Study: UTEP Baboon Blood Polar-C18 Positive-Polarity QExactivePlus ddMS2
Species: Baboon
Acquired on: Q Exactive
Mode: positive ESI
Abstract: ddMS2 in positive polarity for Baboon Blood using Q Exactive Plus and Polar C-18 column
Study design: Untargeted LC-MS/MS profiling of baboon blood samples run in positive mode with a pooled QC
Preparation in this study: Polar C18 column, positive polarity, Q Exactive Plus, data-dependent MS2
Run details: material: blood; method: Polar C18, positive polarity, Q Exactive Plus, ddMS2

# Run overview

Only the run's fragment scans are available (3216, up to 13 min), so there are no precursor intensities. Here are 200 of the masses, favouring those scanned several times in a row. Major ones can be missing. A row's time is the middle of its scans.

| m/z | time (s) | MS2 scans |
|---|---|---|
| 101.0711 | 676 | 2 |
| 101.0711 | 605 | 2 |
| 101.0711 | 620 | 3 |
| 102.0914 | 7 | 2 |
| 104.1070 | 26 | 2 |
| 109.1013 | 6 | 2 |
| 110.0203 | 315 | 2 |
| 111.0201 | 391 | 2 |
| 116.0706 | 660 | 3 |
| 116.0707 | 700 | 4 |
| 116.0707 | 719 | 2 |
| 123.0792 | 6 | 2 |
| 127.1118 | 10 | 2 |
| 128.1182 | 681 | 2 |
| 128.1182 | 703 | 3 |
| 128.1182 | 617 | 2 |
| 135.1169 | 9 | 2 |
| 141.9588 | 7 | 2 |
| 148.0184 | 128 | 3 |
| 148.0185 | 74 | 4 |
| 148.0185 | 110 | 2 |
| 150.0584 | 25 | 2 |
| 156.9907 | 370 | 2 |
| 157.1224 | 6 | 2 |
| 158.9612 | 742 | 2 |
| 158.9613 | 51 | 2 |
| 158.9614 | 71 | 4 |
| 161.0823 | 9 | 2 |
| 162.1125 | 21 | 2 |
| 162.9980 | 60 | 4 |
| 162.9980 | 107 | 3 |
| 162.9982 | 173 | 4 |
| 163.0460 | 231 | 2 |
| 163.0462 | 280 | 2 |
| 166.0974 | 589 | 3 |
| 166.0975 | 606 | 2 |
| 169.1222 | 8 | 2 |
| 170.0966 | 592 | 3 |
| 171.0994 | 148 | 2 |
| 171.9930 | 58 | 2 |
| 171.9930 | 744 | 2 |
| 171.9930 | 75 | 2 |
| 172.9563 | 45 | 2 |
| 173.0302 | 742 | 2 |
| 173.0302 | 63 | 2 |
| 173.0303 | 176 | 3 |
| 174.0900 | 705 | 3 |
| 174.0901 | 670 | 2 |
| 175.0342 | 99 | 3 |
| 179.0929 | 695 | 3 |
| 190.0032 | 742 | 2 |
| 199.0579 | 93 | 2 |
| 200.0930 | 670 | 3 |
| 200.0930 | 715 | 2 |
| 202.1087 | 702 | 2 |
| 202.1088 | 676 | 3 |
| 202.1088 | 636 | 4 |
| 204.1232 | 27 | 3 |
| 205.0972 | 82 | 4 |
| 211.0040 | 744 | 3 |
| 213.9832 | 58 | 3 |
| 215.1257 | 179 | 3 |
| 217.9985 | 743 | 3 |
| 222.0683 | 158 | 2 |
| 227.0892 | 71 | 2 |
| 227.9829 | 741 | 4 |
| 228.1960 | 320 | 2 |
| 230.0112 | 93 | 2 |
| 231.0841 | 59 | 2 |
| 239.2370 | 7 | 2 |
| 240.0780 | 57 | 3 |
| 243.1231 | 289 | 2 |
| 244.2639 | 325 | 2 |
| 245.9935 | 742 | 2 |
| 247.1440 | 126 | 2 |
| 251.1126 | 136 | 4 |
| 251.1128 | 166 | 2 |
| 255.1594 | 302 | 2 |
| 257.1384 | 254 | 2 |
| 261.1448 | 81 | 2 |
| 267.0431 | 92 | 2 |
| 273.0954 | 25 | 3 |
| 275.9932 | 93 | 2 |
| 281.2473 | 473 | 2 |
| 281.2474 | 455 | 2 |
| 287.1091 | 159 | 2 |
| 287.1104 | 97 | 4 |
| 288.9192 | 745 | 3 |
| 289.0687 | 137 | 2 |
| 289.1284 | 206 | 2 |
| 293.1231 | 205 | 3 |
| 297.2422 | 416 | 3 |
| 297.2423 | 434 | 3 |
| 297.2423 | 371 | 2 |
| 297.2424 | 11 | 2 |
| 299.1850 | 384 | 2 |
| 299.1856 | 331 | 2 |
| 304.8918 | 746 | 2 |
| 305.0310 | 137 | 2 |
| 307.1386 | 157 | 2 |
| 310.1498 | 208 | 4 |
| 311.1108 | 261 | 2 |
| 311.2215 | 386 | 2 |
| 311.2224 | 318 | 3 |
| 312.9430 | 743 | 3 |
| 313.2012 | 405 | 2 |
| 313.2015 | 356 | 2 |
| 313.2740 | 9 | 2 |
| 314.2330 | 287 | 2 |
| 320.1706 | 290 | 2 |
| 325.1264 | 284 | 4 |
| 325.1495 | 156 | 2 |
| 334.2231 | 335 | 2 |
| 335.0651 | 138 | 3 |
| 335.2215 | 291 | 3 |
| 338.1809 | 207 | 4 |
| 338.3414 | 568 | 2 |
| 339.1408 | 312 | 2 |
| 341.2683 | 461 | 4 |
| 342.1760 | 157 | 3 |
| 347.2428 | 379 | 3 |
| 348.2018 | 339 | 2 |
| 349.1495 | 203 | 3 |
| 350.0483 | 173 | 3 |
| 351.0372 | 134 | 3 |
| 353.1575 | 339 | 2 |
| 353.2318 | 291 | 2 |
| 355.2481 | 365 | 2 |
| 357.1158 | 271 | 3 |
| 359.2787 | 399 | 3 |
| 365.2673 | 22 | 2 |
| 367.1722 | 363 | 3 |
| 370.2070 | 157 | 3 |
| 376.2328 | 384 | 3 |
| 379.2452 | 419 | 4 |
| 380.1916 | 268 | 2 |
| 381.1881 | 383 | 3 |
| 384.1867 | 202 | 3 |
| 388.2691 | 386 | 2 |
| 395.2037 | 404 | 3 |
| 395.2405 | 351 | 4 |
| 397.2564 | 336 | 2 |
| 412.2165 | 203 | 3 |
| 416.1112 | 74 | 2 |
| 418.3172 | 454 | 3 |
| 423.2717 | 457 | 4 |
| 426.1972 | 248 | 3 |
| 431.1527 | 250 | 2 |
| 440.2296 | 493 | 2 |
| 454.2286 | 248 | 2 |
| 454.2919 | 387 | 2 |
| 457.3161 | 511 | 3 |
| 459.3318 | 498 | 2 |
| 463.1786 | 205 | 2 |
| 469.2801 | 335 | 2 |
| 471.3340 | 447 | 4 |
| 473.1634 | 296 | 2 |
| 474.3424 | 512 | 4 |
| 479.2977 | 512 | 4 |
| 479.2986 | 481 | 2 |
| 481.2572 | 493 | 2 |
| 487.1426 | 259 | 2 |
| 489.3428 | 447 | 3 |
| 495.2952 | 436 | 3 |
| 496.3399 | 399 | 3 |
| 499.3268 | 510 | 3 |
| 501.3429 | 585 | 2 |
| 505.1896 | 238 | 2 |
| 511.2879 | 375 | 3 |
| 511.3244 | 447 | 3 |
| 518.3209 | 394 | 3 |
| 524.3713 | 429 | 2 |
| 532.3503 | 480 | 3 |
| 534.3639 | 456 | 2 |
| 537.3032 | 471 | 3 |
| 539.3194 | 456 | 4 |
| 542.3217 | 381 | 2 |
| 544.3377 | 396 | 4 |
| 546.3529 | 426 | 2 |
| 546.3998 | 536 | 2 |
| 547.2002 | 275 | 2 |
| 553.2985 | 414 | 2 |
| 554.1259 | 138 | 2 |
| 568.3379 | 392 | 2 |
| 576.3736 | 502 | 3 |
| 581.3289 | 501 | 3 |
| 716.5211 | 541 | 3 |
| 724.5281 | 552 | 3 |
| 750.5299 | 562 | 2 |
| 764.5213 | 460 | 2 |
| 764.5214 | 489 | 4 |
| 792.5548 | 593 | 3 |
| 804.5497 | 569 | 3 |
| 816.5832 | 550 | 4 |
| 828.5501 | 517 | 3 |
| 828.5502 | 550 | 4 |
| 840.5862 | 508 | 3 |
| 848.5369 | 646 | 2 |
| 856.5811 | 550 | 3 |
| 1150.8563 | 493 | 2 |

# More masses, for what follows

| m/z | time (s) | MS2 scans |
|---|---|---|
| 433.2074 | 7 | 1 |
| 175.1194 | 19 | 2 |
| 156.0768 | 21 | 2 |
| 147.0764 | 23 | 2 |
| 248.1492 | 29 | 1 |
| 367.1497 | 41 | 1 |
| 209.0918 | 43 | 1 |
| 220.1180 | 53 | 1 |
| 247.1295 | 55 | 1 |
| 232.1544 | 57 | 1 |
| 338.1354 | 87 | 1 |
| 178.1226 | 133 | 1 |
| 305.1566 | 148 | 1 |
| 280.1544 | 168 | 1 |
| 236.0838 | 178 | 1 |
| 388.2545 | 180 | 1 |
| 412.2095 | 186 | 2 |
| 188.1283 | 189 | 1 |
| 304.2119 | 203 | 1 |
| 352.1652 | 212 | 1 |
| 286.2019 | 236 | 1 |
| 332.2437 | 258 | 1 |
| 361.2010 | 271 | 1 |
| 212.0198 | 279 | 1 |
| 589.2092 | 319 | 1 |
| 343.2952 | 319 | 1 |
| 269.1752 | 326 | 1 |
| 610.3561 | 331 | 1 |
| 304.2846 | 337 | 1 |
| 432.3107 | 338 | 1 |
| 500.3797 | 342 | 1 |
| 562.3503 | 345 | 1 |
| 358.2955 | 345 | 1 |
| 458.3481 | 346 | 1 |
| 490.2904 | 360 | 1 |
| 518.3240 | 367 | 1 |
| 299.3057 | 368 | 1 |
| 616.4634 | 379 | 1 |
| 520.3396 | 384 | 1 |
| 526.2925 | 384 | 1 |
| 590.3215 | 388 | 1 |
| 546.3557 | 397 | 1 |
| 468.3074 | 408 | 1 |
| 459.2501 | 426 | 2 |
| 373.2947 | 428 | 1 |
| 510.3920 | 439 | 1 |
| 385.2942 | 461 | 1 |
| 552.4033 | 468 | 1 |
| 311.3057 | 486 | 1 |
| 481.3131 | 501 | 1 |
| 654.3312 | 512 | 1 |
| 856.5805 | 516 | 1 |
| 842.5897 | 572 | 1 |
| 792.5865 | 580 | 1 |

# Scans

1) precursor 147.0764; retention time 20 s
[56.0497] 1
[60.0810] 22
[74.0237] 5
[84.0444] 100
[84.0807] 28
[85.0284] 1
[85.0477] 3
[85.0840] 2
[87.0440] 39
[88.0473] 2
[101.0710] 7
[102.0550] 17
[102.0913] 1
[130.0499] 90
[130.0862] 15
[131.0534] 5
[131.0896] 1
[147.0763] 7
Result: Likely Glutamine, NC(=O)CCC(N)C(=O)O (C5H10N2O3, [M+H]+). Confidence 0.88. Likely class: Carboxylic acids and derivatives.
Fragment ions:
- 147.0763 precursor
- 130.0499 C5H8NO3+ (NH3 lost)
- 102.0550 C4H8NO2+ (CH3NO lost)
- 101.0710 C4H9N2O+ (CH2O2 lost)
- 87.0440 C4H7O2+ (CH4N2O lost)
- 84.0444 C4H6NO+ (CH5NO2 lost)
- 74.0237 C2H4NO2+ (C3H7NO lost)
- 60.0810 C3H10N+ (C2HNO3 lost)
Structure candidates for C5H10N2O3 [M+H]+, most likely first:
- Glutamine, NC(=O)CCC(N)C(=O)O: 88%
- none of these: 12%

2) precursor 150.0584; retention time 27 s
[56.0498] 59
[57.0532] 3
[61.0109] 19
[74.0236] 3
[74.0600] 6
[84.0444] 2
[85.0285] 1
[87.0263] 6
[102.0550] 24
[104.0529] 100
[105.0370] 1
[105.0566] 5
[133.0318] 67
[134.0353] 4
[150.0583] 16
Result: [M+H]+ of Methionine (C5H11NO2S); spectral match. CSCCC(N)C(=O)O. Class: Carboxylic acids and derivatives.
Fragment ions:
- 150.0583 precursor
- 133.0318 C5H9O2S+ (NH3 lost)
- 105.0370 C4H9OS+ (CH3NO lost)
- 104.0529 C4H10NS+ (CH2O2 lost)
- 102.0550 C4H8NO2+ (CH4S lost)
- 87.0263 C4H7S+ (CH5NO2 lost)
- 85.0285 C4H5O2+
- 84.0444 C4H6NO+
- 74.0600 C3H8NO+ (C2H4OS lost)
- 74.0236 C2H4NO2+ (C3H8S lost)
- 61.0109 C2H5S+ (C3H7NO2 lost)
- 56.0498 C3H6N+ (C2H6O2S lost)

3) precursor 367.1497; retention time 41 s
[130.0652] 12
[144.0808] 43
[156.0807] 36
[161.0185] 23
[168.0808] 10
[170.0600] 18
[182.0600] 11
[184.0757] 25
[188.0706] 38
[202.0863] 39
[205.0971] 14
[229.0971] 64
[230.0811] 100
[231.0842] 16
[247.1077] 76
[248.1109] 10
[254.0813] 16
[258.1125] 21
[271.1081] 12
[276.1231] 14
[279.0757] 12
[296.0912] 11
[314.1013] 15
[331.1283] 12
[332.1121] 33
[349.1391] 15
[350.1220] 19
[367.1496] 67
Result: [M+H]+ of C17H22N2O7; probably 1-beta-D-Glucopyranosyl-L-tryptophan, NC(Cc1cn(C2OC(CO)C(O)C(O)C2O)c2ccccc12)C(=O)O or a near isomer. Confidence 0.75.
Fragment ions:
- 367.1496 precursor
- 349.1391 C17H21N2O6+ (H2O lost)
- 332.1121 C17H18NO6+ (H2O + NH3 lost)
- 331.1283 C17H19N2O5+ (2 H2O lost)
- 314.1013 C17H16NO5+ (2 H2O + NH3 lost)
- 296.0912 C17H14NO4+
- 279.0757 C16H11N2O3+
- 276.1231 C15H18NO4+ (C2H5NO3 lost)
- 271.1081 C15H15N2O3+
- 258.1125 C15H16NO3+
- 254.0813 C15H12NO3+
- 247.1077 C13H15N2O3+
- 230.0811 C13H12NO3+
- 229.0971 C13H13N2O2+
- 205.0971 C11H13N2O2+
- 202.0863 C12H12NO2+
- 188.0706 C11H10NO2+
- 184.0757 C12H10NO+
- 182.0600 C12H8NO+
- 170.0600 C11H8NO+
- 168.0808 C12H10N+
- 161.0185 C4H5N2O5+
- 156.0807 C11H10N+
- 144.0808 C10H10N+
- 130.0652 C9H8N+

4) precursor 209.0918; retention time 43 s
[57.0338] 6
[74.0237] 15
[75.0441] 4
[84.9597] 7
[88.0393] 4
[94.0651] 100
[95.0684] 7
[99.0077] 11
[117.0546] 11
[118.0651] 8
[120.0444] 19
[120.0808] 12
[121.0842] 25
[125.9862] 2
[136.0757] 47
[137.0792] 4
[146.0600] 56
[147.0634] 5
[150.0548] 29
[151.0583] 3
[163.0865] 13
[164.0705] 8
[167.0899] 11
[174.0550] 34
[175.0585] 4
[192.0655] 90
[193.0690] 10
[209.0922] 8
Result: C10H12N2O3, seen as [M+H]+. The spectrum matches Kynurenine, c1ccc(N)c(C(=O)CC(N)C(=O)O)c1 (MSI level 2). (Organic oxygen compounds / Organooxygen compounds).
Fragment ions:
- 209.0922 precursor
- 192.0655 C10H10NO3+ (NH3 lost)
- 174.0550 C10H8NO2+ (H2O + NH3 lost)
- 164.0705 C9H10NO2+ (CH3NO lost)
- 163.0865 C9H11N2O+ (CH2O2 lost)
- 150.0548 C8H8NO2+ (C2H5NO lost)
- 146.0600 C9H8NO+ (CH5NO2 lost)
- 136.0757 C8H10NO+ from *CC(=O)c1ccccc1N
- 120.0444 C7H6NO+ from *C(=O)c1ccccc1N
- 118.0651 C8H8N+ (C2H5NO3 lost)
- 99.0077 C4H3O3+
- 94.0651 C6H8N+ from *c1ccccc1N
- 88.0393 C3H6NO2+
- 74.0237 C2H4NO2+

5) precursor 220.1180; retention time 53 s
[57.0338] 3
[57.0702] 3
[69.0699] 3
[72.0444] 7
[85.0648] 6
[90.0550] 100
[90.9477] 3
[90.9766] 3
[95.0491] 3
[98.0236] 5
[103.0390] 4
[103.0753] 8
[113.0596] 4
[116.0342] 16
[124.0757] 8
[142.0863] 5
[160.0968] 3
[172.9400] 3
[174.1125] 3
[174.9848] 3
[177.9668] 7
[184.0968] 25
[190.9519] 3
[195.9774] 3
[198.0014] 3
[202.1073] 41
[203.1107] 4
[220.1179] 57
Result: [M+H]+ of pantothenic acid (C9H17NO5); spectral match. OC(=O)CCNC(=O)C(O)C(C)(C)CO. (Organic oxygen compounds > Organooxygen compounds).
Fragment ions:
- 220.1179 precursor
- 202.1073 C9H16NO4+ (H2O lost)
- 184.0968 C9H14NO3+ (2 H2O lost)
- 174.1125 C8H16NO3+ (CH2O2 lost)
- 160.0968 C7H14NO3+ from *CNC(=O)C(O)C(C)(C)CO
- 142.0863 C7H12NO2+ (C2H6O3 lost)
- 124.0757 C7H10NO+
- 116.0342 C4H6NO3+ from *C(=O)NCCC(=O)O
- 113.0596 C6H9O2+
- 103.0753 C5H11O2+ from *C(O)C(C)(C)CO
- 98.0236 C4H4NO2+
- 95.0491 C6H7O+
- 90.0550 C3H8NO2+
- 85.0648 C5H9O+
- 72.0444 C3H6NO+
- 69.0699 C5H9+
- 57.0702 C4H9+

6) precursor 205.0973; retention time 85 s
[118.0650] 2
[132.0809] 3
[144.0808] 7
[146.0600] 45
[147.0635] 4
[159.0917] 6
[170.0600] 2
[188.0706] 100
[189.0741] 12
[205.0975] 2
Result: [M+H]+ of Tryptophan (C11H12N2O2); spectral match. NC(Cc1c[nH]c2ccccc12)C(=O)O Could also be O=C(O)CNCc1c[nH]c2ccccc12. Class: Organoheterocyclic compounds > Indoles and derivatives.
Fragment ions:
- 205.0975 precursor
- 188.0706 C11H10NO2+ (NH3 lost)
- 170.0600 C11H8NO+ (H2O + NH3 lost)
- 159.0917 C10H11N2+ (CH2O2 lost)
- 146.0600 C9H8NO+ (C2H5NO lost)
- 144.0808 C10H10N+ (CH3NO2 lost)
- 132.0809 C9H10N+ (C2H3NO2 lost)
- 118.0650 C8H8N+ (C3H5NO2 lost)

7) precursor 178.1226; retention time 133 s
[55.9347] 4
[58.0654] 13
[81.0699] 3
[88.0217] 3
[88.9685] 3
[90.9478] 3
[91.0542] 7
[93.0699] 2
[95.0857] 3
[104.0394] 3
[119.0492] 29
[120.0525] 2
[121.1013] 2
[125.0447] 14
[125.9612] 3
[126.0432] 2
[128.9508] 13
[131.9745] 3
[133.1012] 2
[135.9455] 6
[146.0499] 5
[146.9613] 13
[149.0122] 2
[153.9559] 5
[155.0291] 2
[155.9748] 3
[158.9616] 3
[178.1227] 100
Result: Tentatively trimethyl(phenacyl)azanium, C[N+](C)(C)CC(=O)c1ccccc1 (C11H16NO, [M]+).

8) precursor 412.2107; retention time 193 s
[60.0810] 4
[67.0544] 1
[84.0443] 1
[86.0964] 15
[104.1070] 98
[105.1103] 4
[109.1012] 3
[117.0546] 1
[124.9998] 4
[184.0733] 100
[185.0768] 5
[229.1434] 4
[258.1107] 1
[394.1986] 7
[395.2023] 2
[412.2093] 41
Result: Tentatively the lipid LPC 9:1;O (C17H34NO8P, [M+H]+). Confidence 0.75.
Fragment ions:
- 412.2093 precursor
- 394.1986 C17H33NO7P+ (H2O lost)
- 229.1434 C12H21O4+
- 184.0733 C5H15NO4P+
- 124.9998 C2H6O4P+
- 104.1070 C5H14NO+
- 86.0964 C5H12N+
- 60.0810 C3H10N+

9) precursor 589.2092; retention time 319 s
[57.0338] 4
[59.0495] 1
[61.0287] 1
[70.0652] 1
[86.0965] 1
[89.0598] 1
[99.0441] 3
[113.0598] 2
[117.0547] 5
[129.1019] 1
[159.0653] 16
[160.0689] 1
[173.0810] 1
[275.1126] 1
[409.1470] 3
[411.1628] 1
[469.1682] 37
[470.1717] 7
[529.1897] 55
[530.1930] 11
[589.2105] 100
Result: [M+Na]+ of C24H38O15; a weak lead is CC(=O)OCC(COCC(COC(C)=O)OC(COCC(COC(C)=O)OC(C)=O)COC(C)=O)OC(C)=O or something close to it. Confidence 0.51.
Fragment ions:
- 589.2105 precursor
- 529.1897 C22H34NaO13+ (C2H4O2 lost)
- 469.1682 C20H30NaO11+
- 409.1470 C18H26NaO9+
- 159.0653 C7H11O4+
- 117.0547 C5H9O3+
- 99.0441 C5H7O2+
- 57.0338 C3H5O+
Structure candidates for C24H38O15 [M+Na]+, most likely first:
- CC(=O)OCC(COCC(COC(C)=O)OC(COCC(COC(C)=O)OC(C)=O)COC(C)=O)OC(C)=O: 13%
- CC(=O)OCC(COC(C)=O)OCC(COC(COC(C)=O)COC(C)=O)OCC(COC(C)=O)OC(C)=O: 7%
- CC(=O)OCC(COCC(COCC(COC(C)=O)OC(C)=O)OCC(COC(C)=O)OC(C)=O)OC(C)=O (in silico): 6%
- none of these: 74%

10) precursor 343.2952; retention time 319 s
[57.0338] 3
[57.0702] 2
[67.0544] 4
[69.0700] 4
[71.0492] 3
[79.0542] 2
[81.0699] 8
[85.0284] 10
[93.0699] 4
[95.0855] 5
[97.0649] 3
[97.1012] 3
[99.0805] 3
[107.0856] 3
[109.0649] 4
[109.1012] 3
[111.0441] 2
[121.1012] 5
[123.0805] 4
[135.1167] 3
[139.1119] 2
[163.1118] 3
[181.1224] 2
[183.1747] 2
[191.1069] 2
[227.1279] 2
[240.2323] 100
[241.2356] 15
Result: [M]+ of C19H39N2O3: Lauramidopropyl betaine, CCCCCCCCCCCC(=O)NCCC[N+](C)(C)CC(=O)[O-], or an isomer much like it. Confidence 0.91. Likely class: Carboxylic acids and derivatives.
Fragment ions:
- 240.2323 C15H30NO+
- 121.1012 C9H13+
- 95.0855 C7H11+
- 85.0284 C4H5O2+
- 81.0699 C6H9+

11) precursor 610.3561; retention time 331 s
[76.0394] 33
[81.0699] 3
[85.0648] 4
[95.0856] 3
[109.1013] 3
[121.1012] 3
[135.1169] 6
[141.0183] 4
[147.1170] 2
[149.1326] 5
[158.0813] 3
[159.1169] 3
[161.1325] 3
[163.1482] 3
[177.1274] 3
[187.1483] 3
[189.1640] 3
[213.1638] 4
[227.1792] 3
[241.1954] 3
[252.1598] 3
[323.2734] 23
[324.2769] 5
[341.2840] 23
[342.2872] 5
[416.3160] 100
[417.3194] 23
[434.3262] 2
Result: [M+H]+ of C32H51NO10; a weak lead is CC(CCC(=O)NCC(=O)O)C1CCC2C3CCC4CC(OC5OC(C(=O)O)C(O)C(O)C5O)CCC4(C)C3CCC12C or something close to it. Confidence 0.52. Likely class: Steroids and steroid derivatives.
Fragment ions:
- 416.3160 C26H42NO3+
- 341.2840 C24H37O+
- 323.2734 C24H35+
- 213.1638 C16H21+
- 149.1326 C11H17+
- 141.0183 C6H5O4+
- 135.1169 C10H15+
- 76.0394 C2H6NO2+
Structure candidates for C32H51NO10 [M+H]+, most likely first:
- CC(CCC(=O)NCC(=O)O)C1CCC2C3CCC4CC(OC5OC(C(=O)O)C(O)C(O)C5O)CCC4(C)C3CCC12C: 33%
- CC(CCC(=O)NCC(=O)O)C1CCC2C3CCC4CC(OC(=O)C(O)C(O)C(O)C(O)C=O)CCC4(C)C3CCC12C (in silico): 4%
- none of these: 63%

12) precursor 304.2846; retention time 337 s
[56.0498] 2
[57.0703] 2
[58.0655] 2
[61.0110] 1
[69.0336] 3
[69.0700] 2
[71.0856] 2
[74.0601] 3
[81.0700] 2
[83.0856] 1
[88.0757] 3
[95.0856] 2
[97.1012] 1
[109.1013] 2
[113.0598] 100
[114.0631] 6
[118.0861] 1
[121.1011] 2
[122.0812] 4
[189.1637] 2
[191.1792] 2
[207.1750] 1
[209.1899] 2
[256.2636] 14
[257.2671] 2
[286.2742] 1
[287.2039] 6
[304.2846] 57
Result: [M+H]+ of C17H37NO3; a weak lead is N,N-bis(2-hydroxyethyl)tridecan-1-amine oxide, CCCCCCCCCCCCC[N+]([O-])(CCO)CCO or something close to it. Confidence 0.58.
Fragment ions:
- 304.2846 precursor
- 256.2636 C16H34NO+ (CH4O2 lost)
- 122.0812 C4H12NO3+
- 113.0598 C6H9O2+

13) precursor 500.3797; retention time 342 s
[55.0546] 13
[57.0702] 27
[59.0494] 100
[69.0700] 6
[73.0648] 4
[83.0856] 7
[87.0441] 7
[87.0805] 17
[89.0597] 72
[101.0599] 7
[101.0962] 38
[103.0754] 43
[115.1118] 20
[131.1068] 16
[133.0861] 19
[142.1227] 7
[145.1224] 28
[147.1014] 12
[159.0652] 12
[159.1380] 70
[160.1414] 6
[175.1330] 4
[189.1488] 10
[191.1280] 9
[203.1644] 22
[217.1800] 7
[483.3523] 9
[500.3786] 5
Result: [M+NH4]+ of C24H50O9; a weak lead is CCCCOCCOCCOCCOCCOCCOCCOCCOCCOCCCC or something close to it. Confidence 0.51. Likely class: Organooxygen compounds.
Fragment ions:
- 500.3786 precursor
- 483.3523 C24H51O9+ (NH3 lost)
- 217.1800 C12H25O3+
- 203.1644 C11H23O3+
- 191.1280 C9H19O4+
- 189.1488 C10H21O3+
- 175.1330 C9H19O3+
- 159.1380 C9H19O2+
- 159.0652 C7H11O4+
- 147.1014 C7H15O3+
- 145.1224 C8H17O2+
- 133.0861 C6H13O3+
- 131.1068 C7H15O2+
- 115.1118 C7H15O+
- 103.0754 C5H11O2+
- 101.0962 C6H13O+
- 101.0599 C5H9O2+
- 89.0597 C4H9O2+
- 87.0805 C5H11O+
- 87.0441 C4H7O2+
- 83.0856 C6H11+
- 73.0648 C4H9O+
- 69.0700 C5H9+
- 59.0494 C3H7O+
- 57.0702 C4H9+
- 55.0546 C4H7+
Structure candidates for C24H50O9 [M+NH4]+, most likely first:
- CCCCOCCOCCOCCOCCOCCOCCOCCOCCOCCCC: 28%
- CCCCOCCOCCOCC(C)OCC(C)OCC(C)OCC(C)OCCOCCO (in silico): 3%
- none of these: 69%

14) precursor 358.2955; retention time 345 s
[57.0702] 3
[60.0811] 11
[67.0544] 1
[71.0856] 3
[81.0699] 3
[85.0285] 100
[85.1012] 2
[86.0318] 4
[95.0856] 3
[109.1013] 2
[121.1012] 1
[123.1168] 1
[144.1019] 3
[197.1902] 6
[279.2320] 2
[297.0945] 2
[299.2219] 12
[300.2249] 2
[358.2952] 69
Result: CAR 13:0, C20H39NO4, [M+H]+; acylcarnitine by its class-specific fragments. The spectrum gives chain length, not branching or attachment site.
Fragment ions:
- 358.2952 precursor
- 299.2219 C17H31O4+ (C3H9N lost)
- 197.1902 C13H25O+
- 85.0285 C4H5O2+
- 60.0811 C3H10N+

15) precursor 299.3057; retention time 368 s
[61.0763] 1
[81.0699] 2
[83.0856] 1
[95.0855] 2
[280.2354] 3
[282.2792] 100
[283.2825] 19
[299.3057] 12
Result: [M+H]+ of C18H38N2O; a weak lead is N-(2-aminoethyl)hexadecanamide, CCCCCCCCCCCCCCCC(=O)NCCN or something close to it. Confidence 0.60.
Fragment ions:
- 299.3057 precursor
- 282.2792 C18H36NO+ (NH3 lost)

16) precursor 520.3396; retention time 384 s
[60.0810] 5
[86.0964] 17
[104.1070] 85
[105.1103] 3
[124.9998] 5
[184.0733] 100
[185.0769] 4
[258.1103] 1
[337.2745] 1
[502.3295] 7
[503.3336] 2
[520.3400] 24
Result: Lipid: LPC 18:2 (C26H50NO7P, [M+H]+).
Fragment ions:
- 520.3400 precursor
- 502.3295 C26H49NO6P+ (H2O lost)
- 184.0733 C5H15NO4P+
- 124.9998 C2H6O4P+
- 104.1070 C5H14NO+
- 86.0964 C5H12N+
- 60.0810 C3H10N+

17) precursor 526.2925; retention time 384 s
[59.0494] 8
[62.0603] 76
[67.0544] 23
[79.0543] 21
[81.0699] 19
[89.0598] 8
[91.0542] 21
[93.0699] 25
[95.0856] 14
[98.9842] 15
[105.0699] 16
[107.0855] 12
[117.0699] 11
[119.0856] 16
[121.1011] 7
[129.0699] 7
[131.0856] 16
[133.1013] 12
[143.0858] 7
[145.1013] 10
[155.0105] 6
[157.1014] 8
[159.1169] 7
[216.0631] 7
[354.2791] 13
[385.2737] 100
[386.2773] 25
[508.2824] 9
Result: Fragments are those of a lysophosphatidylethanolamine. Mass fits LPE 22:6, C27H44NO7P, as [M+H]+. Double-bond position and branching are not determined.
Fragment ions:
- 508.2824 C27H43NO6P+ (H2O lost)
- 385.2737 C25H37O3+
- 354.2791 C24H36NO+
- 216.0631 C5H15NO6P+
- 159.1169 C12H15+
- 157.1014 C12H13+
- 155.0105 C3H8O5P+
- 145.1013 C11H13+
- 143.0858 C11H11+
- 133.1013 C10H13+
- 131.0856 C10H11+
- 129.0699 C10H9+
- 121.1011 C9H13+
- 119.0856 C9H11+
- 117.0699 C9H9+
- 107.0855 C8H11+
- 105.0699 C8H9+
- 98.9842 H4O4P+
- 95.0856 C7H11+
- 93.0699 C7H9+
- 91.0542 C7H7+
- 81.0699 C6H9+
- 79.0543 C6H7+
- 67.0544 C5H7+
- 62.0603 C2H8NO+
- 59.0494 C3H7O+

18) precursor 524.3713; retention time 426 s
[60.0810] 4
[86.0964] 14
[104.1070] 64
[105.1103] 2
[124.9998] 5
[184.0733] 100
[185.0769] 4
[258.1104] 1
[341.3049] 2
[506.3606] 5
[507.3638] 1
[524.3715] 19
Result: lysophosphatidylcholine; LPC 18:0; C26H54NO7P; [M+H]+. The spectrum gives chain length, not branching or attachment site.
Fragment ions:
- 524.3715 precursor
- 506.3606 C26H53NO6P+ (H2O lost)
- 184.0733 C5H15NO4P+
- 124.9998 C2H6O4P+
- 104.1070 C5H14NO+
- 86.0964 C5H12N+
- 60.0810 C3H10N+

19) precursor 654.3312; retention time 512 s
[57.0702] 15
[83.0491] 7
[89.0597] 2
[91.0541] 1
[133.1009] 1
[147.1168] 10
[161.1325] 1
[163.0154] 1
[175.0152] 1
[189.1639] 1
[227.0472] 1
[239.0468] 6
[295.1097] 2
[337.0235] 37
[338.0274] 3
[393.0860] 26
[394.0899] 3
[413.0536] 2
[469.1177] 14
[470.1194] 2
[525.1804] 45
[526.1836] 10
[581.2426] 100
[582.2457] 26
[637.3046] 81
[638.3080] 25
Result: Tentatively CC(C)(C)c1ccc(OP2(=O)OCC3(CO2)COP(=O)(Oc2ccc(C(C)(C)C)cc2C(C)(C)C)OC3)c(C(C)(C)C)c1 (C33H50O8P2, [M+NH4]+). Confidence 0.64. Likely class: Organic phosphoric acids and derivatives.
Fragment ions:
- 637.3046 C33H51O8P2+ (NH3 lost)
- 581.2426 C29H43O8P2+ (C4H11N lost)
- 525.1804 C25H35O8P2+
- 469.1177 C21H27O8P2+
- 393.0860 C15H23O8P2+
- 337.0235 C11H15O8P2+
- 239.0468 C11H12O4P+
- 147.1168 C11H15+
- 83.0491 C5H7O+
- 57.0702 C4H9+
Structure candidates for C33H50O8P2 [M+NH4]+, most likely first:
- CC(C)(C)c1ccc(OP2(=O)OCC3(CO2)COP(=O)(Oc2ccc(C(C)(C)C)cc2C(C)(C)C)OC3)c(C(C)(C)C)c1: 64%
- none of these: 36%

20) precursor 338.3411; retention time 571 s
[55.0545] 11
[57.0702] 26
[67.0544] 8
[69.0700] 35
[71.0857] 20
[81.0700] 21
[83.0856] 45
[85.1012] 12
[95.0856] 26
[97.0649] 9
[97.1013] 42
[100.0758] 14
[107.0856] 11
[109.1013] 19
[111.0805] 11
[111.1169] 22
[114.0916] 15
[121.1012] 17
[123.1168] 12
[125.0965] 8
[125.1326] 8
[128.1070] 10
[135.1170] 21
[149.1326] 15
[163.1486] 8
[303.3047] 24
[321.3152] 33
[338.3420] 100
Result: C22H43NO, seen as [M+H]+: FA 22:1 amide. Double-bond position and branching are not determined. Compound class: fatty acid amide.
Fragment ions:
- 338.3420 precursor
- 321.3152 C22H41O+ (NH3 lost)
- 303.3047 C22H39+ (H2O + NH3 lost)
- 163.1486 C12H19+
- 149.1326 C11H17+
- 135.1170 C10H15+
- 128.1070 C7H14NO+
- 125.1326 C9H17+
- 125.0965 C8H13O+
- 123.1168 C9H15+
- 121.1012 C9H13+
- 114.0916 C6H12NO+
- 111.1169 C8H15+
- 111.0805 C7H11O+
- 109.1013 C8H13+
- 107.0856 C8H11+
- 100.0758 C5H10NO+
- 97.1013 C7H13+
- 97.0649 C6H9O+
- 95.0856 C7H11+
- 85.1012 C6H13+
- 83.0856 C6H11+
- 81.0700 C6H9+
- 71.0857 C5H11+
- 69.0700 C5H9+
- 67.0544 C5H7+
- 57.0702 C4H9+
- 55.0545 C4H7+

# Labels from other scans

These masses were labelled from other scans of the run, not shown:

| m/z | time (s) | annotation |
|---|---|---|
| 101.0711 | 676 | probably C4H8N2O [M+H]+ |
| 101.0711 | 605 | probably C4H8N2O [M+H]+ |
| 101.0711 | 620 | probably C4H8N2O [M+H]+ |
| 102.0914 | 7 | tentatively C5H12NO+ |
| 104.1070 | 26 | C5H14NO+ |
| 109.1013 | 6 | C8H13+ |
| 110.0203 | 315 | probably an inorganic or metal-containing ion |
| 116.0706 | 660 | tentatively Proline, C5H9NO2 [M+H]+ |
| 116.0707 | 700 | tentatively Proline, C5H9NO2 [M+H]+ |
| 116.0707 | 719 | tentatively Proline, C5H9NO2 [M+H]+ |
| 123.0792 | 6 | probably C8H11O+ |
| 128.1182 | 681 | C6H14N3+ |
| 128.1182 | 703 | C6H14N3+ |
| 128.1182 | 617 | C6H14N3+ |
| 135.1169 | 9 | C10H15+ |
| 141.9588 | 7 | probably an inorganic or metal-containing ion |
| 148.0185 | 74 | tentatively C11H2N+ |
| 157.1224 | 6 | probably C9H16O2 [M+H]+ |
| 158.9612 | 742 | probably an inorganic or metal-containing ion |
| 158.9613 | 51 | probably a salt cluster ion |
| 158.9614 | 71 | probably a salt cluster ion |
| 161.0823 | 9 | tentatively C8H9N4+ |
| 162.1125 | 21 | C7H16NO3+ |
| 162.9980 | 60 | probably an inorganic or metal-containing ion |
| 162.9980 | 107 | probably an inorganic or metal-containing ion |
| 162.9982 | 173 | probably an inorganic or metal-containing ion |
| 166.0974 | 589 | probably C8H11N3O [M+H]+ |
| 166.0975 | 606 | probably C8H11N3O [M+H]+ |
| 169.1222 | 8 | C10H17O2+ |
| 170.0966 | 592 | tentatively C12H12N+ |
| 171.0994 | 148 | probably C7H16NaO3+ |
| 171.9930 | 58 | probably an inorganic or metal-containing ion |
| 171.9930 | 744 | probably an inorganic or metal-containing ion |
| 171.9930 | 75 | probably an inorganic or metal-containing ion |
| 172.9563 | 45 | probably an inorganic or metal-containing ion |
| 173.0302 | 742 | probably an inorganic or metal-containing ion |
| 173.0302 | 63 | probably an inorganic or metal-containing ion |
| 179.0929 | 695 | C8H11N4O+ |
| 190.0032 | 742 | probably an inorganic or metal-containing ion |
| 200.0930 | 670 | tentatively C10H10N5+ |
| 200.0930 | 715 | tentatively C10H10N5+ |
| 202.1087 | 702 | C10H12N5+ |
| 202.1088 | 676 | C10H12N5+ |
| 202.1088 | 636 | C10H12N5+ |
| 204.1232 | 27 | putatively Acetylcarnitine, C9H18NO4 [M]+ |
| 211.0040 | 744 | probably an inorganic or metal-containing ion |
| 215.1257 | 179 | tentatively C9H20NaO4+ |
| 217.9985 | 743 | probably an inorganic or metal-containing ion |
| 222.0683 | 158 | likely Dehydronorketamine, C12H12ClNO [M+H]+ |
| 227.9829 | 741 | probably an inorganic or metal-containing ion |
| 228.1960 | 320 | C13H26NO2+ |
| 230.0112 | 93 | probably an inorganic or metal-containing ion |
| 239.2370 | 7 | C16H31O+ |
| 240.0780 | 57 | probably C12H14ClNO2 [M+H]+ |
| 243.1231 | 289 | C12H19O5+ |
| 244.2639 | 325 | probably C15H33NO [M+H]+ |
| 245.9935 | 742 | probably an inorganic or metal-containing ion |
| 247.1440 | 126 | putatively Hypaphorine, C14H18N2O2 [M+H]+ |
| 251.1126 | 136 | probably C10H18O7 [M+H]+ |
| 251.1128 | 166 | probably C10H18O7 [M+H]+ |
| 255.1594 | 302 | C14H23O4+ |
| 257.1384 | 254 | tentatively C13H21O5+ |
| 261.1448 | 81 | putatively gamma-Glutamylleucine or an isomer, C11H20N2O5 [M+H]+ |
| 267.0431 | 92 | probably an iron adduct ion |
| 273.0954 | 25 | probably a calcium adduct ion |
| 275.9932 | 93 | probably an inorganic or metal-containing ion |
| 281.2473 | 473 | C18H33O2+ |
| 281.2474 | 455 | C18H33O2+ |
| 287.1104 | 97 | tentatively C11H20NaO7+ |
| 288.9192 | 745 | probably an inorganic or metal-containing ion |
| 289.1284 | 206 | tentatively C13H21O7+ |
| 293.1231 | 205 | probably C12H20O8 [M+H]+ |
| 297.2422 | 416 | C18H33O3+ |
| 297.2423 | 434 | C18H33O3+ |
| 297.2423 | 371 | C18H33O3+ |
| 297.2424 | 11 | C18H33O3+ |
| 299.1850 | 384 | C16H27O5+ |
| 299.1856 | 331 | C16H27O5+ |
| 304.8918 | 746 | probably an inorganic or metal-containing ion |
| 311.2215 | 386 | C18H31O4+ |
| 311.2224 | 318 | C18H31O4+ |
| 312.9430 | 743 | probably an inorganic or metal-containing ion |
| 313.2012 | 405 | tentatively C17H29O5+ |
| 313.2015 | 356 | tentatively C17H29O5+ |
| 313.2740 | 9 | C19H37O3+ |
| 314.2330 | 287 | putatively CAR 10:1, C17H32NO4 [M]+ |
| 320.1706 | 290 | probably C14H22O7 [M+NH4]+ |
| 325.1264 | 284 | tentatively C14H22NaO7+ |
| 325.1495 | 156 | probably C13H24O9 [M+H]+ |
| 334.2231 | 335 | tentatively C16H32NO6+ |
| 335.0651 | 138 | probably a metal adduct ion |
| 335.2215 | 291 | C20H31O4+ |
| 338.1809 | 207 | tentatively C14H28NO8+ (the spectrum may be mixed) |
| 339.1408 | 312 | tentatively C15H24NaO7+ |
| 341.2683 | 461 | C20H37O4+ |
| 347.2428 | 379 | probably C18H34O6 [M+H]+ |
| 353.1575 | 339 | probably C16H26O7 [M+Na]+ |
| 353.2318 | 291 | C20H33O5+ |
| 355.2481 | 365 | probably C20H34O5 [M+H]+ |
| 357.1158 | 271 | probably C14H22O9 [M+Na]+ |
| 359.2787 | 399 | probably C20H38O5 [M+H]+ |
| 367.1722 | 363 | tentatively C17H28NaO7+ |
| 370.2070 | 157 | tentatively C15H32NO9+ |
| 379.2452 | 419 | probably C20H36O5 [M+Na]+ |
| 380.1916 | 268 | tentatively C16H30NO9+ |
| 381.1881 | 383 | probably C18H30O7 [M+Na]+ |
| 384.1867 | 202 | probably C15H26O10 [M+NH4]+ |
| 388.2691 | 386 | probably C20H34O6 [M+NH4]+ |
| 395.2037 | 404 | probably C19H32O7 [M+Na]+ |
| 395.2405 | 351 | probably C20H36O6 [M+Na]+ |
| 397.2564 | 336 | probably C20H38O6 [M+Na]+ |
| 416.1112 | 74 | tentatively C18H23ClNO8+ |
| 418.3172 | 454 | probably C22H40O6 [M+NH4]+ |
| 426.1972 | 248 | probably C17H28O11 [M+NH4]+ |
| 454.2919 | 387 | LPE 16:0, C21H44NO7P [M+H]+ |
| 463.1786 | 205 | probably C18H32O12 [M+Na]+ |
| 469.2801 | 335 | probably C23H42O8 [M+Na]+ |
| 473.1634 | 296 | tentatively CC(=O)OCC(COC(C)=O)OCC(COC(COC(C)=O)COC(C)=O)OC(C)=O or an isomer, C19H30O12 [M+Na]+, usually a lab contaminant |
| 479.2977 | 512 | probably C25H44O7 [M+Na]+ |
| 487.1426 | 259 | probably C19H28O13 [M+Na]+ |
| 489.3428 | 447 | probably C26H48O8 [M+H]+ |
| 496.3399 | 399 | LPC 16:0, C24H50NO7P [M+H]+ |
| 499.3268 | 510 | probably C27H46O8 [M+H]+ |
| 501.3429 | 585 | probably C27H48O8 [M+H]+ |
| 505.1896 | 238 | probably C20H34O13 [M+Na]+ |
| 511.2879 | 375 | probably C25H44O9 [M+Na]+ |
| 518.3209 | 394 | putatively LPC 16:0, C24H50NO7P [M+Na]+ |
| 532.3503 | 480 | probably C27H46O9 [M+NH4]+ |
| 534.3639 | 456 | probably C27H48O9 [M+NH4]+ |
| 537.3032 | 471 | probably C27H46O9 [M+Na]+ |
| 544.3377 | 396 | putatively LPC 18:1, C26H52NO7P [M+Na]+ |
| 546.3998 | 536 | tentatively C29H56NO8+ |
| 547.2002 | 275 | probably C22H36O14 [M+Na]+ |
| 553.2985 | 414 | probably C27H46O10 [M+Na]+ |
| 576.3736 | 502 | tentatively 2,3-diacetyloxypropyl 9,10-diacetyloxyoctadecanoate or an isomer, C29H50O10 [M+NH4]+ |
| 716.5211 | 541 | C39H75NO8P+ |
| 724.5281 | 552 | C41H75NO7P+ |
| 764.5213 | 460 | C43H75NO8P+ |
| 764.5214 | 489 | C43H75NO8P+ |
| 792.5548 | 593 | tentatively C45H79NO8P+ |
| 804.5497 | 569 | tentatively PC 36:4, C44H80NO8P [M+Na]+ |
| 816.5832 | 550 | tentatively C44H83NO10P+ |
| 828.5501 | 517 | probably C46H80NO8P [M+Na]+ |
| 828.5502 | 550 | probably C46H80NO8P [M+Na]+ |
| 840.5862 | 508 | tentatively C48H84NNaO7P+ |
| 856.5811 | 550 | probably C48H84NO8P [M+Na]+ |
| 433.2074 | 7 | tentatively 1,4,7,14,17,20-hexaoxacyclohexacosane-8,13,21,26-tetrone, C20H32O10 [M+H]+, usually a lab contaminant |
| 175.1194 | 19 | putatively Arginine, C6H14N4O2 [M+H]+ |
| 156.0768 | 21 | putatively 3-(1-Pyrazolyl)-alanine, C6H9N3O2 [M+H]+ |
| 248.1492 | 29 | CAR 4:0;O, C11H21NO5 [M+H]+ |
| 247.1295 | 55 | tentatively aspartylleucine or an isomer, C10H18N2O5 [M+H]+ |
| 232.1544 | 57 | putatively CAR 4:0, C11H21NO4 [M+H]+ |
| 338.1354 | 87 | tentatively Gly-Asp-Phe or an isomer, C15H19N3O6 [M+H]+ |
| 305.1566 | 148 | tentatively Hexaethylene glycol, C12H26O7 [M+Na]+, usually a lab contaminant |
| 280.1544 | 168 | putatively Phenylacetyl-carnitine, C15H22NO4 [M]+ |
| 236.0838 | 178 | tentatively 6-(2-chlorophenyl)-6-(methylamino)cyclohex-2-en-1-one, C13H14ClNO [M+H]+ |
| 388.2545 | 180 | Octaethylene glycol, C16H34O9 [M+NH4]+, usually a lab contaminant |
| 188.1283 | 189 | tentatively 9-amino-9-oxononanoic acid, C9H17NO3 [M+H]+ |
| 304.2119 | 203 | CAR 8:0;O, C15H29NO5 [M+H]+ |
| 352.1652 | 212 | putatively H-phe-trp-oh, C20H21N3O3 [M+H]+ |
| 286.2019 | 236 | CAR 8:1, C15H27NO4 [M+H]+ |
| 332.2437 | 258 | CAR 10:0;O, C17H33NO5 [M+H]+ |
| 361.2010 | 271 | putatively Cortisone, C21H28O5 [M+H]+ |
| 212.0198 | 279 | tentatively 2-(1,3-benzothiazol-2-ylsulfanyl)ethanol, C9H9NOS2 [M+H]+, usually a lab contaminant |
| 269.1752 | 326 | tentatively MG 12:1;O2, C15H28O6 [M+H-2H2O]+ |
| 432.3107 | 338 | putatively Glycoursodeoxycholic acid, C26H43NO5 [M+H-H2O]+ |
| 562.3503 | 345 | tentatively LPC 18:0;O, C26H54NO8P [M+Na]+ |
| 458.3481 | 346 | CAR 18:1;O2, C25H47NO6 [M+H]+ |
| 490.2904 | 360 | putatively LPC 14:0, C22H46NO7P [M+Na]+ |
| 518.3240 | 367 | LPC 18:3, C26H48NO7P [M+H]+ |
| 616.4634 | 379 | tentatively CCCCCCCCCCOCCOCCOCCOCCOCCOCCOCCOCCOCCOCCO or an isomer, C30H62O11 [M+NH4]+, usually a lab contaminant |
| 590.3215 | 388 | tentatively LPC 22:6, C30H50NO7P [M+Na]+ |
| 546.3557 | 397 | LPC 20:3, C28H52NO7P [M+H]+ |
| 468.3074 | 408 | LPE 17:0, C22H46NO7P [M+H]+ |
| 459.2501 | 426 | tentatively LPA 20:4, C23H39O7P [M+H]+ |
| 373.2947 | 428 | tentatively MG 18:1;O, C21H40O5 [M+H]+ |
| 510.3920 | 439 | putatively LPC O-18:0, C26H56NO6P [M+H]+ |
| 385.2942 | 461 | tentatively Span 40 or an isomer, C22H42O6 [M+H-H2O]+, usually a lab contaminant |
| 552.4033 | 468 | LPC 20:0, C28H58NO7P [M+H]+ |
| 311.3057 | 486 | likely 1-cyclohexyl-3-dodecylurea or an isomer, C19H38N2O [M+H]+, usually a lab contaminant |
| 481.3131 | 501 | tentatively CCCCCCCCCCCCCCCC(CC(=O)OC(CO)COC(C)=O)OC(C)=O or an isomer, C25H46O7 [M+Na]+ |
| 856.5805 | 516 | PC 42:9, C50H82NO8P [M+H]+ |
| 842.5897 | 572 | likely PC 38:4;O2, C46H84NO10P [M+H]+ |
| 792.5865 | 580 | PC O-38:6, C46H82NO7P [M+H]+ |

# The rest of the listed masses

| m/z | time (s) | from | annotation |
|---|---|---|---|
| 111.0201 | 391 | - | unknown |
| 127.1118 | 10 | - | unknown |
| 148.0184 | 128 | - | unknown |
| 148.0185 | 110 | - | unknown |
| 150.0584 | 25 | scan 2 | putatively Methionine, C5H11NO2S [M+H]+ |
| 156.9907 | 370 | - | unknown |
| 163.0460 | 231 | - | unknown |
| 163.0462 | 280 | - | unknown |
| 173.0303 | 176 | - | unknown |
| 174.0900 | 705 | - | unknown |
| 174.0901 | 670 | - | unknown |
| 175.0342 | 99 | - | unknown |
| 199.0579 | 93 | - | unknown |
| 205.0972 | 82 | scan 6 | putatively Tryptophan or an isomer, C11H12N2O2 [M+H]+ |
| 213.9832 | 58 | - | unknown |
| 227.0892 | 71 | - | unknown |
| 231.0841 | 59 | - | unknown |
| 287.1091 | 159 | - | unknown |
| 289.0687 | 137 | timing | probably [M+K]+ of the molecule that gives 251.1126 (C10H18O7) |
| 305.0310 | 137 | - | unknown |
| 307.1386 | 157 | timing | probably [M+H-H2O]+ of the molecule that gives 325.1495 (C13H24O9) |
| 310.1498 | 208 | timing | probably [M+NH4]+ of the molecule that gives 293.1231 (C12H20O8) |
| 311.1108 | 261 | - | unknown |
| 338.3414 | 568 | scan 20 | putatively FA 22:1 amide, C22H43NO [M+H]+, usually a lab contaminant |
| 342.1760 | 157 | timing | probably [M+NH4]+ of the molecule that gives 325.1495 (C13H24O9) |
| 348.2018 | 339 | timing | probably [M+NH4]+ of the molecule that gives 353.1575 (C16H26O7) |
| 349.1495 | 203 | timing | probably [M+H-H2O]+ of the molecule that gives 384.1867 (C15H26O10) |
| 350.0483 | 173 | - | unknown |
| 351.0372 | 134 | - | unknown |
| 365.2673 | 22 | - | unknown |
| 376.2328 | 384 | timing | probably [M+NH4]+ of the molecule that gives 381.1881 (C18H30O7) |
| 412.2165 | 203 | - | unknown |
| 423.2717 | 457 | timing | probably [M+Na]+ of the molecule that gives 418.3172 (C22H40O6) |
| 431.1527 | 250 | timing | probably [M+Na]+ of the molecule that gives 426.1972 (C17H28O11) |
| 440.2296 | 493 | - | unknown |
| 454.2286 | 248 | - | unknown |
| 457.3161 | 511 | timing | probably [M+H]+ of the molecule that gives 479.2977 (C25H44O7) |
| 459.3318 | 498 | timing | probably [M+H]+ of the molecule that gives 481.3131 (C25H46O7) |
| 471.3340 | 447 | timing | probably [M+H-H2O]+ of the molecule that gives 489.3428 (C26H48O8) |
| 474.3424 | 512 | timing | probably [M+NH4]+ of the molecule that gives 479.2977 (C25H44O7) |
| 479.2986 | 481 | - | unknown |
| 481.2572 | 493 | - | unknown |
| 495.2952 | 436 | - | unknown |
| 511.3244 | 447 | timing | probably [M+Na]+ of the molecule that gives 489.3428 (C26H48O8) |
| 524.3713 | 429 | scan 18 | LPC 18:0, C26H54NO7P [M+H]+ |
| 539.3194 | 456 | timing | probably [M+Na]+ of the molecule that gives 534.3639 (C27H48O9) |
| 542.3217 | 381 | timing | probably [M+Na]+ of the molecule that gives 520.3396 (LPC 18:2) |
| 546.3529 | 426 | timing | probably [M+Na]+ of the molecule that gives 524.3713 (LPC 18:0) |
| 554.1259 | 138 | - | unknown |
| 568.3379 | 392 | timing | probably [M+Na]+ of the molecule that gives 546.3557 (LPC 20:3) |
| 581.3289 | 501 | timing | probably [M+Na]+ of the molecule that gives 576.3736 (C29H50O10) |
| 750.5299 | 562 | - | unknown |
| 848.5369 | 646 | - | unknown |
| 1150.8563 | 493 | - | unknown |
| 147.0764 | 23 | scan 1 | likely Glutamine, C5H10N2O3 [M+H]+ |
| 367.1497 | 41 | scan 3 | likely 1-beta-D-Glucopyranosyl-L-tryptophan or an isomer, C17H22N2O7 [M+H]+ |
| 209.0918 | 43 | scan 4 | putatively Kynurenine, C10H12N2O3 [M+H]+ |
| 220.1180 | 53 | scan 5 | putatively pantothenic acid, C9H17NO5 [M+H]+ |
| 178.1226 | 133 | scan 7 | tentatively trimethyl(phenacyl)azanium, C11H16NO [M]+ |
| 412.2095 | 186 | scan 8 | tentatively LPC 9:1;O, C17H34NO8P [M+H]+ |
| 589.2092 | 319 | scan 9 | tentatively CC(=O)OCC(COCC(COC(C)=O)OC(COCC(COC(C)=O)OC(C)=O)COC(C)=O)OC(C)=O or an isomer, C24H38O15 [M+Na]+, usually a lab contaminant |
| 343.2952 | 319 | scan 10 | Lauramidopropyl betaine or an isomer, C19H39N2O3 [M]+, usually a lab contaminant |
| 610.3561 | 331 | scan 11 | tentatively CC(CCC(=O)NCC(=O)O)C1CCC2C3CCC4CC(OC5OC(C(=O)O)C(O)C(O)C5O)CCC4(C)C3CCC12C or an isomer, C32H51NO10 [M+H]+ |
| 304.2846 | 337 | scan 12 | tentatively N,N-bis(2-hydroxyethyl)tridecan-1-amine oxide or an isomer, C17H37NO3 [M+H]+, usually a lab contaminant |
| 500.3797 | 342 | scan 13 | tentatively CCCCOCCOCCOCCOCCOCCOCCOCCOCCOCCCC or an isomer, C24H50O9 [M+NH4]+, usually a lab contaminant |
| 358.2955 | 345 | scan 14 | CAR 13:0, C20H39NO4 [M+H]+ |
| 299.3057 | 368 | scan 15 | tentatively N-(2-aminoethyl)hexadecanamide or an isomer, C18H38N2O [M+H]+, usually a lab contaminant |
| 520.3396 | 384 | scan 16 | LPC 18:2, C26H50NO7P [M+H]+ |
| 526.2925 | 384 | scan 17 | LPE 22:6, C27H44NO7P [M+H]+ |
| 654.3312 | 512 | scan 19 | tentatively CC(C)(C)c1ccc(OP2(=O)OCC3(CO2)COP(=O)(Oc2ccc(C(C)(C)C)cc2C(C)(C)C)OC3)c(C(C)(C)C)c1, C33H50O8P2 [M+NH4]+, usually a lab contaminant |

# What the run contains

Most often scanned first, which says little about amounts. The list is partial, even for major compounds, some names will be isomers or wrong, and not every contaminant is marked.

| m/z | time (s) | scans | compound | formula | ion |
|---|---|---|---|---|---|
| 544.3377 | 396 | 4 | putatively LPC 18:1 | C26H52NO7P | [M+Na]+ |
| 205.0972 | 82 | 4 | putatively Tryptophan or an isomer | C11H12N2O2 | [M+H]+ |
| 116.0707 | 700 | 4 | tentatively Proline | C5H9NO2 | [M+H]+ |
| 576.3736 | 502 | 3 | tentatively 2,3-diacetyloxypropyl 9,10-diacetyloxyoctadecanoate or an isomer | C29H50O10 | [M+NH4]+ |
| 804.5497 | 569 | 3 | tentatively PC 36:4 | C44H80NO8P | [M+Na]+ |
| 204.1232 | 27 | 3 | putatively Acetylcarnitine | C9H18NO4 | [M]+ |
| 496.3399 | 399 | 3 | LPC 16:0 | C24H50NO7P | [M+H]+ |
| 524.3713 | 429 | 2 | LPC 18:0 | C26H54NO7P | [M+H]+ |
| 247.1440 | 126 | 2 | putatively Hypaphorine | C14H18N2O2 | [M+H]+ |
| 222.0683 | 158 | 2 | likely Dehydronorketamine | C12H12ClNO | [M+H]+ |
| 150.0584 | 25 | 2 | putatively Methionine | C5H11NO2S | [M+H]+ |
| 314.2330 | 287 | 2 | putatively CAR 10:1 | C17H32NO4 | [M]+ |
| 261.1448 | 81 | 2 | putatively gamma-Glutamylleucine or an isomer | C11H20N2O5 | [M+H]+ |
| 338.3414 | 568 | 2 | putatively FA 22:1 amide, usually a lab contaminant | C22H43NO | [M+H]+ |
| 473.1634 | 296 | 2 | tentatively CC(=O)OCC(COC(C)=O)OCC(COC(COC(C)=O)COC(C)=O)OC(C)=O or an isomer, usually a lab contaminant | C19H30O12 | [M+Na]+ |
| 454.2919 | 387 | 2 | LPE 16:0 | C21H44NO7P | [M+H]+ |
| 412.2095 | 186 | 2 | tentatively LPC 9:1;O | C17H34NO8P | [M+H]+ |
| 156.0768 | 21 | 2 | putatively 3-(1-Pyrazolyl)-alanine | C6H9N3O2 | [M+H]+ |
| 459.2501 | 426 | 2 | tentatively LPA 20:4 | C23H39O7P | [M+H]+ |
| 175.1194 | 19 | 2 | putatively Arginine | C6H14N4O2 | [M+H]+ |
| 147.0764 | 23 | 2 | likely Glutamine | C5H10N2O3 | [M+H]+ |
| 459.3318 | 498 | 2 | tentatively CCCCCCCCCCCCCCCC(CC(=O)OC(CO)COC(C)=O)OC(C)=O or an isomer | C25H46O7 | probably [M+H]+ |
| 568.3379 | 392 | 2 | LPC 20:3 | C28H52NO7P | probably [M+Na]+ |
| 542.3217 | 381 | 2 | LPC 18:2 | C26H50NO7P | probably [M+Na]+ |
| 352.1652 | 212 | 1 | putatively H-phe-trp-oh | C20H21N3O3 | [M+H]+ |
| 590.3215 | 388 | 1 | tentatively LPC 22:6 | C30H50NO7P | [M+Na]+ |
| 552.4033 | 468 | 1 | LPC 20:0 | C28H58NO7P | [M+H]+ |
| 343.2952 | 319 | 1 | Lauramidopropyl betaine or an isomer, usually a lab contaminant | C19H39N2O3 | [M]+ |
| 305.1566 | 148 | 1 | tentatively Hexaethylene glycol, usually a lab contaminant | C12H26O7 | [M+Na]+ |
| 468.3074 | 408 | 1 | LPE 17:0 | C22H46NO7P | [M+H]+ |
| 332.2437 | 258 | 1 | CAR 10:0;O | C17H33NO5 | [M+H]+ |
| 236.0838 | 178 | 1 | tentatively 6-(2-chlorophenyl)-6-(methylamino)cyclohex-2-en-1-one | C13H14ClNO | [M+H]+ |
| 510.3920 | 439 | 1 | putatively LPC O-18:0 | C26H56NO6P | [M+H]+ |
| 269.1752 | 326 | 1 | tentatively MG 12:1;O2 | C15H28O6 | [M+H-2H2O]+ |
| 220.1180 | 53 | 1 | putatively pantothenic acid | C9H17NO5 | [M+H]+ |
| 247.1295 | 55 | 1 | tentatively aspartylleucine or an isomer | C10H18N2O5 | [M+H]+ |
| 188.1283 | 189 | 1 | tentatively 9-amino-9-oxononanoic acid | C9H17NO3 | [M+H]+ |
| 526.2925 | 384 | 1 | LPE 22:6 | C27H44NO7P | [M+H]+ |
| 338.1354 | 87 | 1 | tentatively Gly-Asp-Phe or an isomer | C15H19N3O6 | [M+H]+ |
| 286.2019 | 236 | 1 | CAR 8:1 | C15H27NO4 | [M+H]+ |
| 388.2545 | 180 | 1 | Octaethylene glycol, usually a lab contaminant | C16H34O9 | [M+NH4]+ |
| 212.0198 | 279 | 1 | tentatively 2-(1,3-benzothiazol-2-ylsulfanyl)ethanol, usually a lab contaminant | C9H9NOS2 | [M+H]+ |
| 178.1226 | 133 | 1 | tentatively trimethyl(phenacyl)azanium | C11H16NO | [M]+ |
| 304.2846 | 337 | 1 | tentatively N,N-bis(2-hydroxyethyl)tridecan-1-amine oxide or an isomer, usually a lab contaminant | C17H37NO3 | [M+H]+ |
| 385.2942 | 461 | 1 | tentatively Span 40 or an isomer, usually a lab contaminant | C22H42O6 | [M+H-H2O]+ |
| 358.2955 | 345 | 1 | CAR 13:0 | C20H39NO4 | [M+H]+ |
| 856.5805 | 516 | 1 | PC 42:9 | C50H82NO8P | [M+H]+ |
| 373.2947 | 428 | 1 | tentatively MG 18:1;O | C21H40O5 | [M+H]+ |
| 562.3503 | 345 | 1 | tentatively LPC 18:0;O | C26H54NO8P | [M+Na]+ |
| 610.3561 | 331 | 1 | tentatively CC(CCC(=O)NCC(=O)O)C1CCC2C3CCC4CC(OC5OC(C(=O)O)C(O)C(O)C5O)CCC4(C)C3CCC12C or an isomer | C32H51NO10 | [M+H]+ |
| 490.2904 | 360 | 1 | putatively LPC 14:0 | C22H46NO7P | [M+Na]+ |
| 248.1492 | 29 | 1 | CAR 4:0;O | C11H21NO5 | [M+H]+ |
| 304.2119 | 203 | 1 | CAR 8:0;O | C15H29NO5 | [M+H]+ |
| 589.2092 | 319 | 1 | tentatively CC(=O)OCC(COCC(COC(C)=O)OC(COCC(COC(C)=O)OC(C)=O)COC(C)=O)OC(C)=O or an isomer, usually a lab contaminant | C24H38O15 | [M+Na]+ |
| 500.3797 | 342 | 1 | tentatively CCCCOCCOCCOCCOCCOCCOCCOCCOCCOCCCC or an isomer, usually a lab contaminant | C24H50O9 | [M+NH4]+ |
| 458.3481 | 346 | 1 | CAR 18:1;O2 | C25H47NO6 | [M+H]+ |
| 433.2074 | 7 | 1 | tentatively 1,4,7,14,17,20-hexaoxacyclohexacosane-8,13,21,26-tetrone, usually a lab contaminant | C20H32O10 | [M+H]+ |
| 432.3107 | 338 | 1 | putatively Glycoursodeoxycholic acid | C26H43NO5 | [M+H-H2O]+ |
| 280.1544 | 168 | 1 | putatively Phenylacetyl-carnitine | C15H22NO4 | [M]+ |
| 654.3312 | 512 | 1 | tentatively CC(C)(C)c1ccc(OP2(=O)OCC3(CO2)COP(=O)(Oc2ccc(C(C)(C)C)cc2C(C)(C)C)OC3)c(C(C)(C)C)c1, usually a lab contaminant | C33H50O8P2 | [M+NH4]+ |
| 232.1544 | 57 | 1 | putatively CAR 4:0 | C11H21NO4 | [M+H]+ |
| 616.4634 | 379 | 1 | tentatively CCCCCCCCCCOCCOCCOCCOCCOCCOCCOCCOCCOCCOCCO or an isomer, usually a lab contaminant | C30H62O11 | [M+NH4]+ |
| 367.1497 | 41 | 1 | likely 1-beta-D-Glucopyranosyl-L-tryptophan or an isomer | C17H22N2O7 | [M+H]+ |
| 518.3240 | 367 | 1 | LPC 18:3 | C26H48NO7P | [M+H]+ |
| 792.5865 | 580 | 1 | PC O-38:6 | C46H82NO7P | [M+H]+ |
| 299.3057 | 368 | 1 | tentatively N-(2-aminoethyl)hexadecanamide or an isomer, usually a lab contaminant | C18H38N2O | [M+H]+ |
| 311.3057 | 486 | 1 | likely 1-cyclohexyl-3-dodecylurea or an isomer, usually a lab contaminant | C19H38N2O | [M+H]+ |
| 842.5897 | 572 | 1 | likely PC 38:4;O2 | C46H84NO10P | [M+H]+ |
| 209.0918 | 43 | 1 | putatively Kynurenine | C10H12N2O3 | [M+H]+ |
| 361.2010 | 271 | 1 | putatively Cortisone | C21H28O5 | [M+H]+ |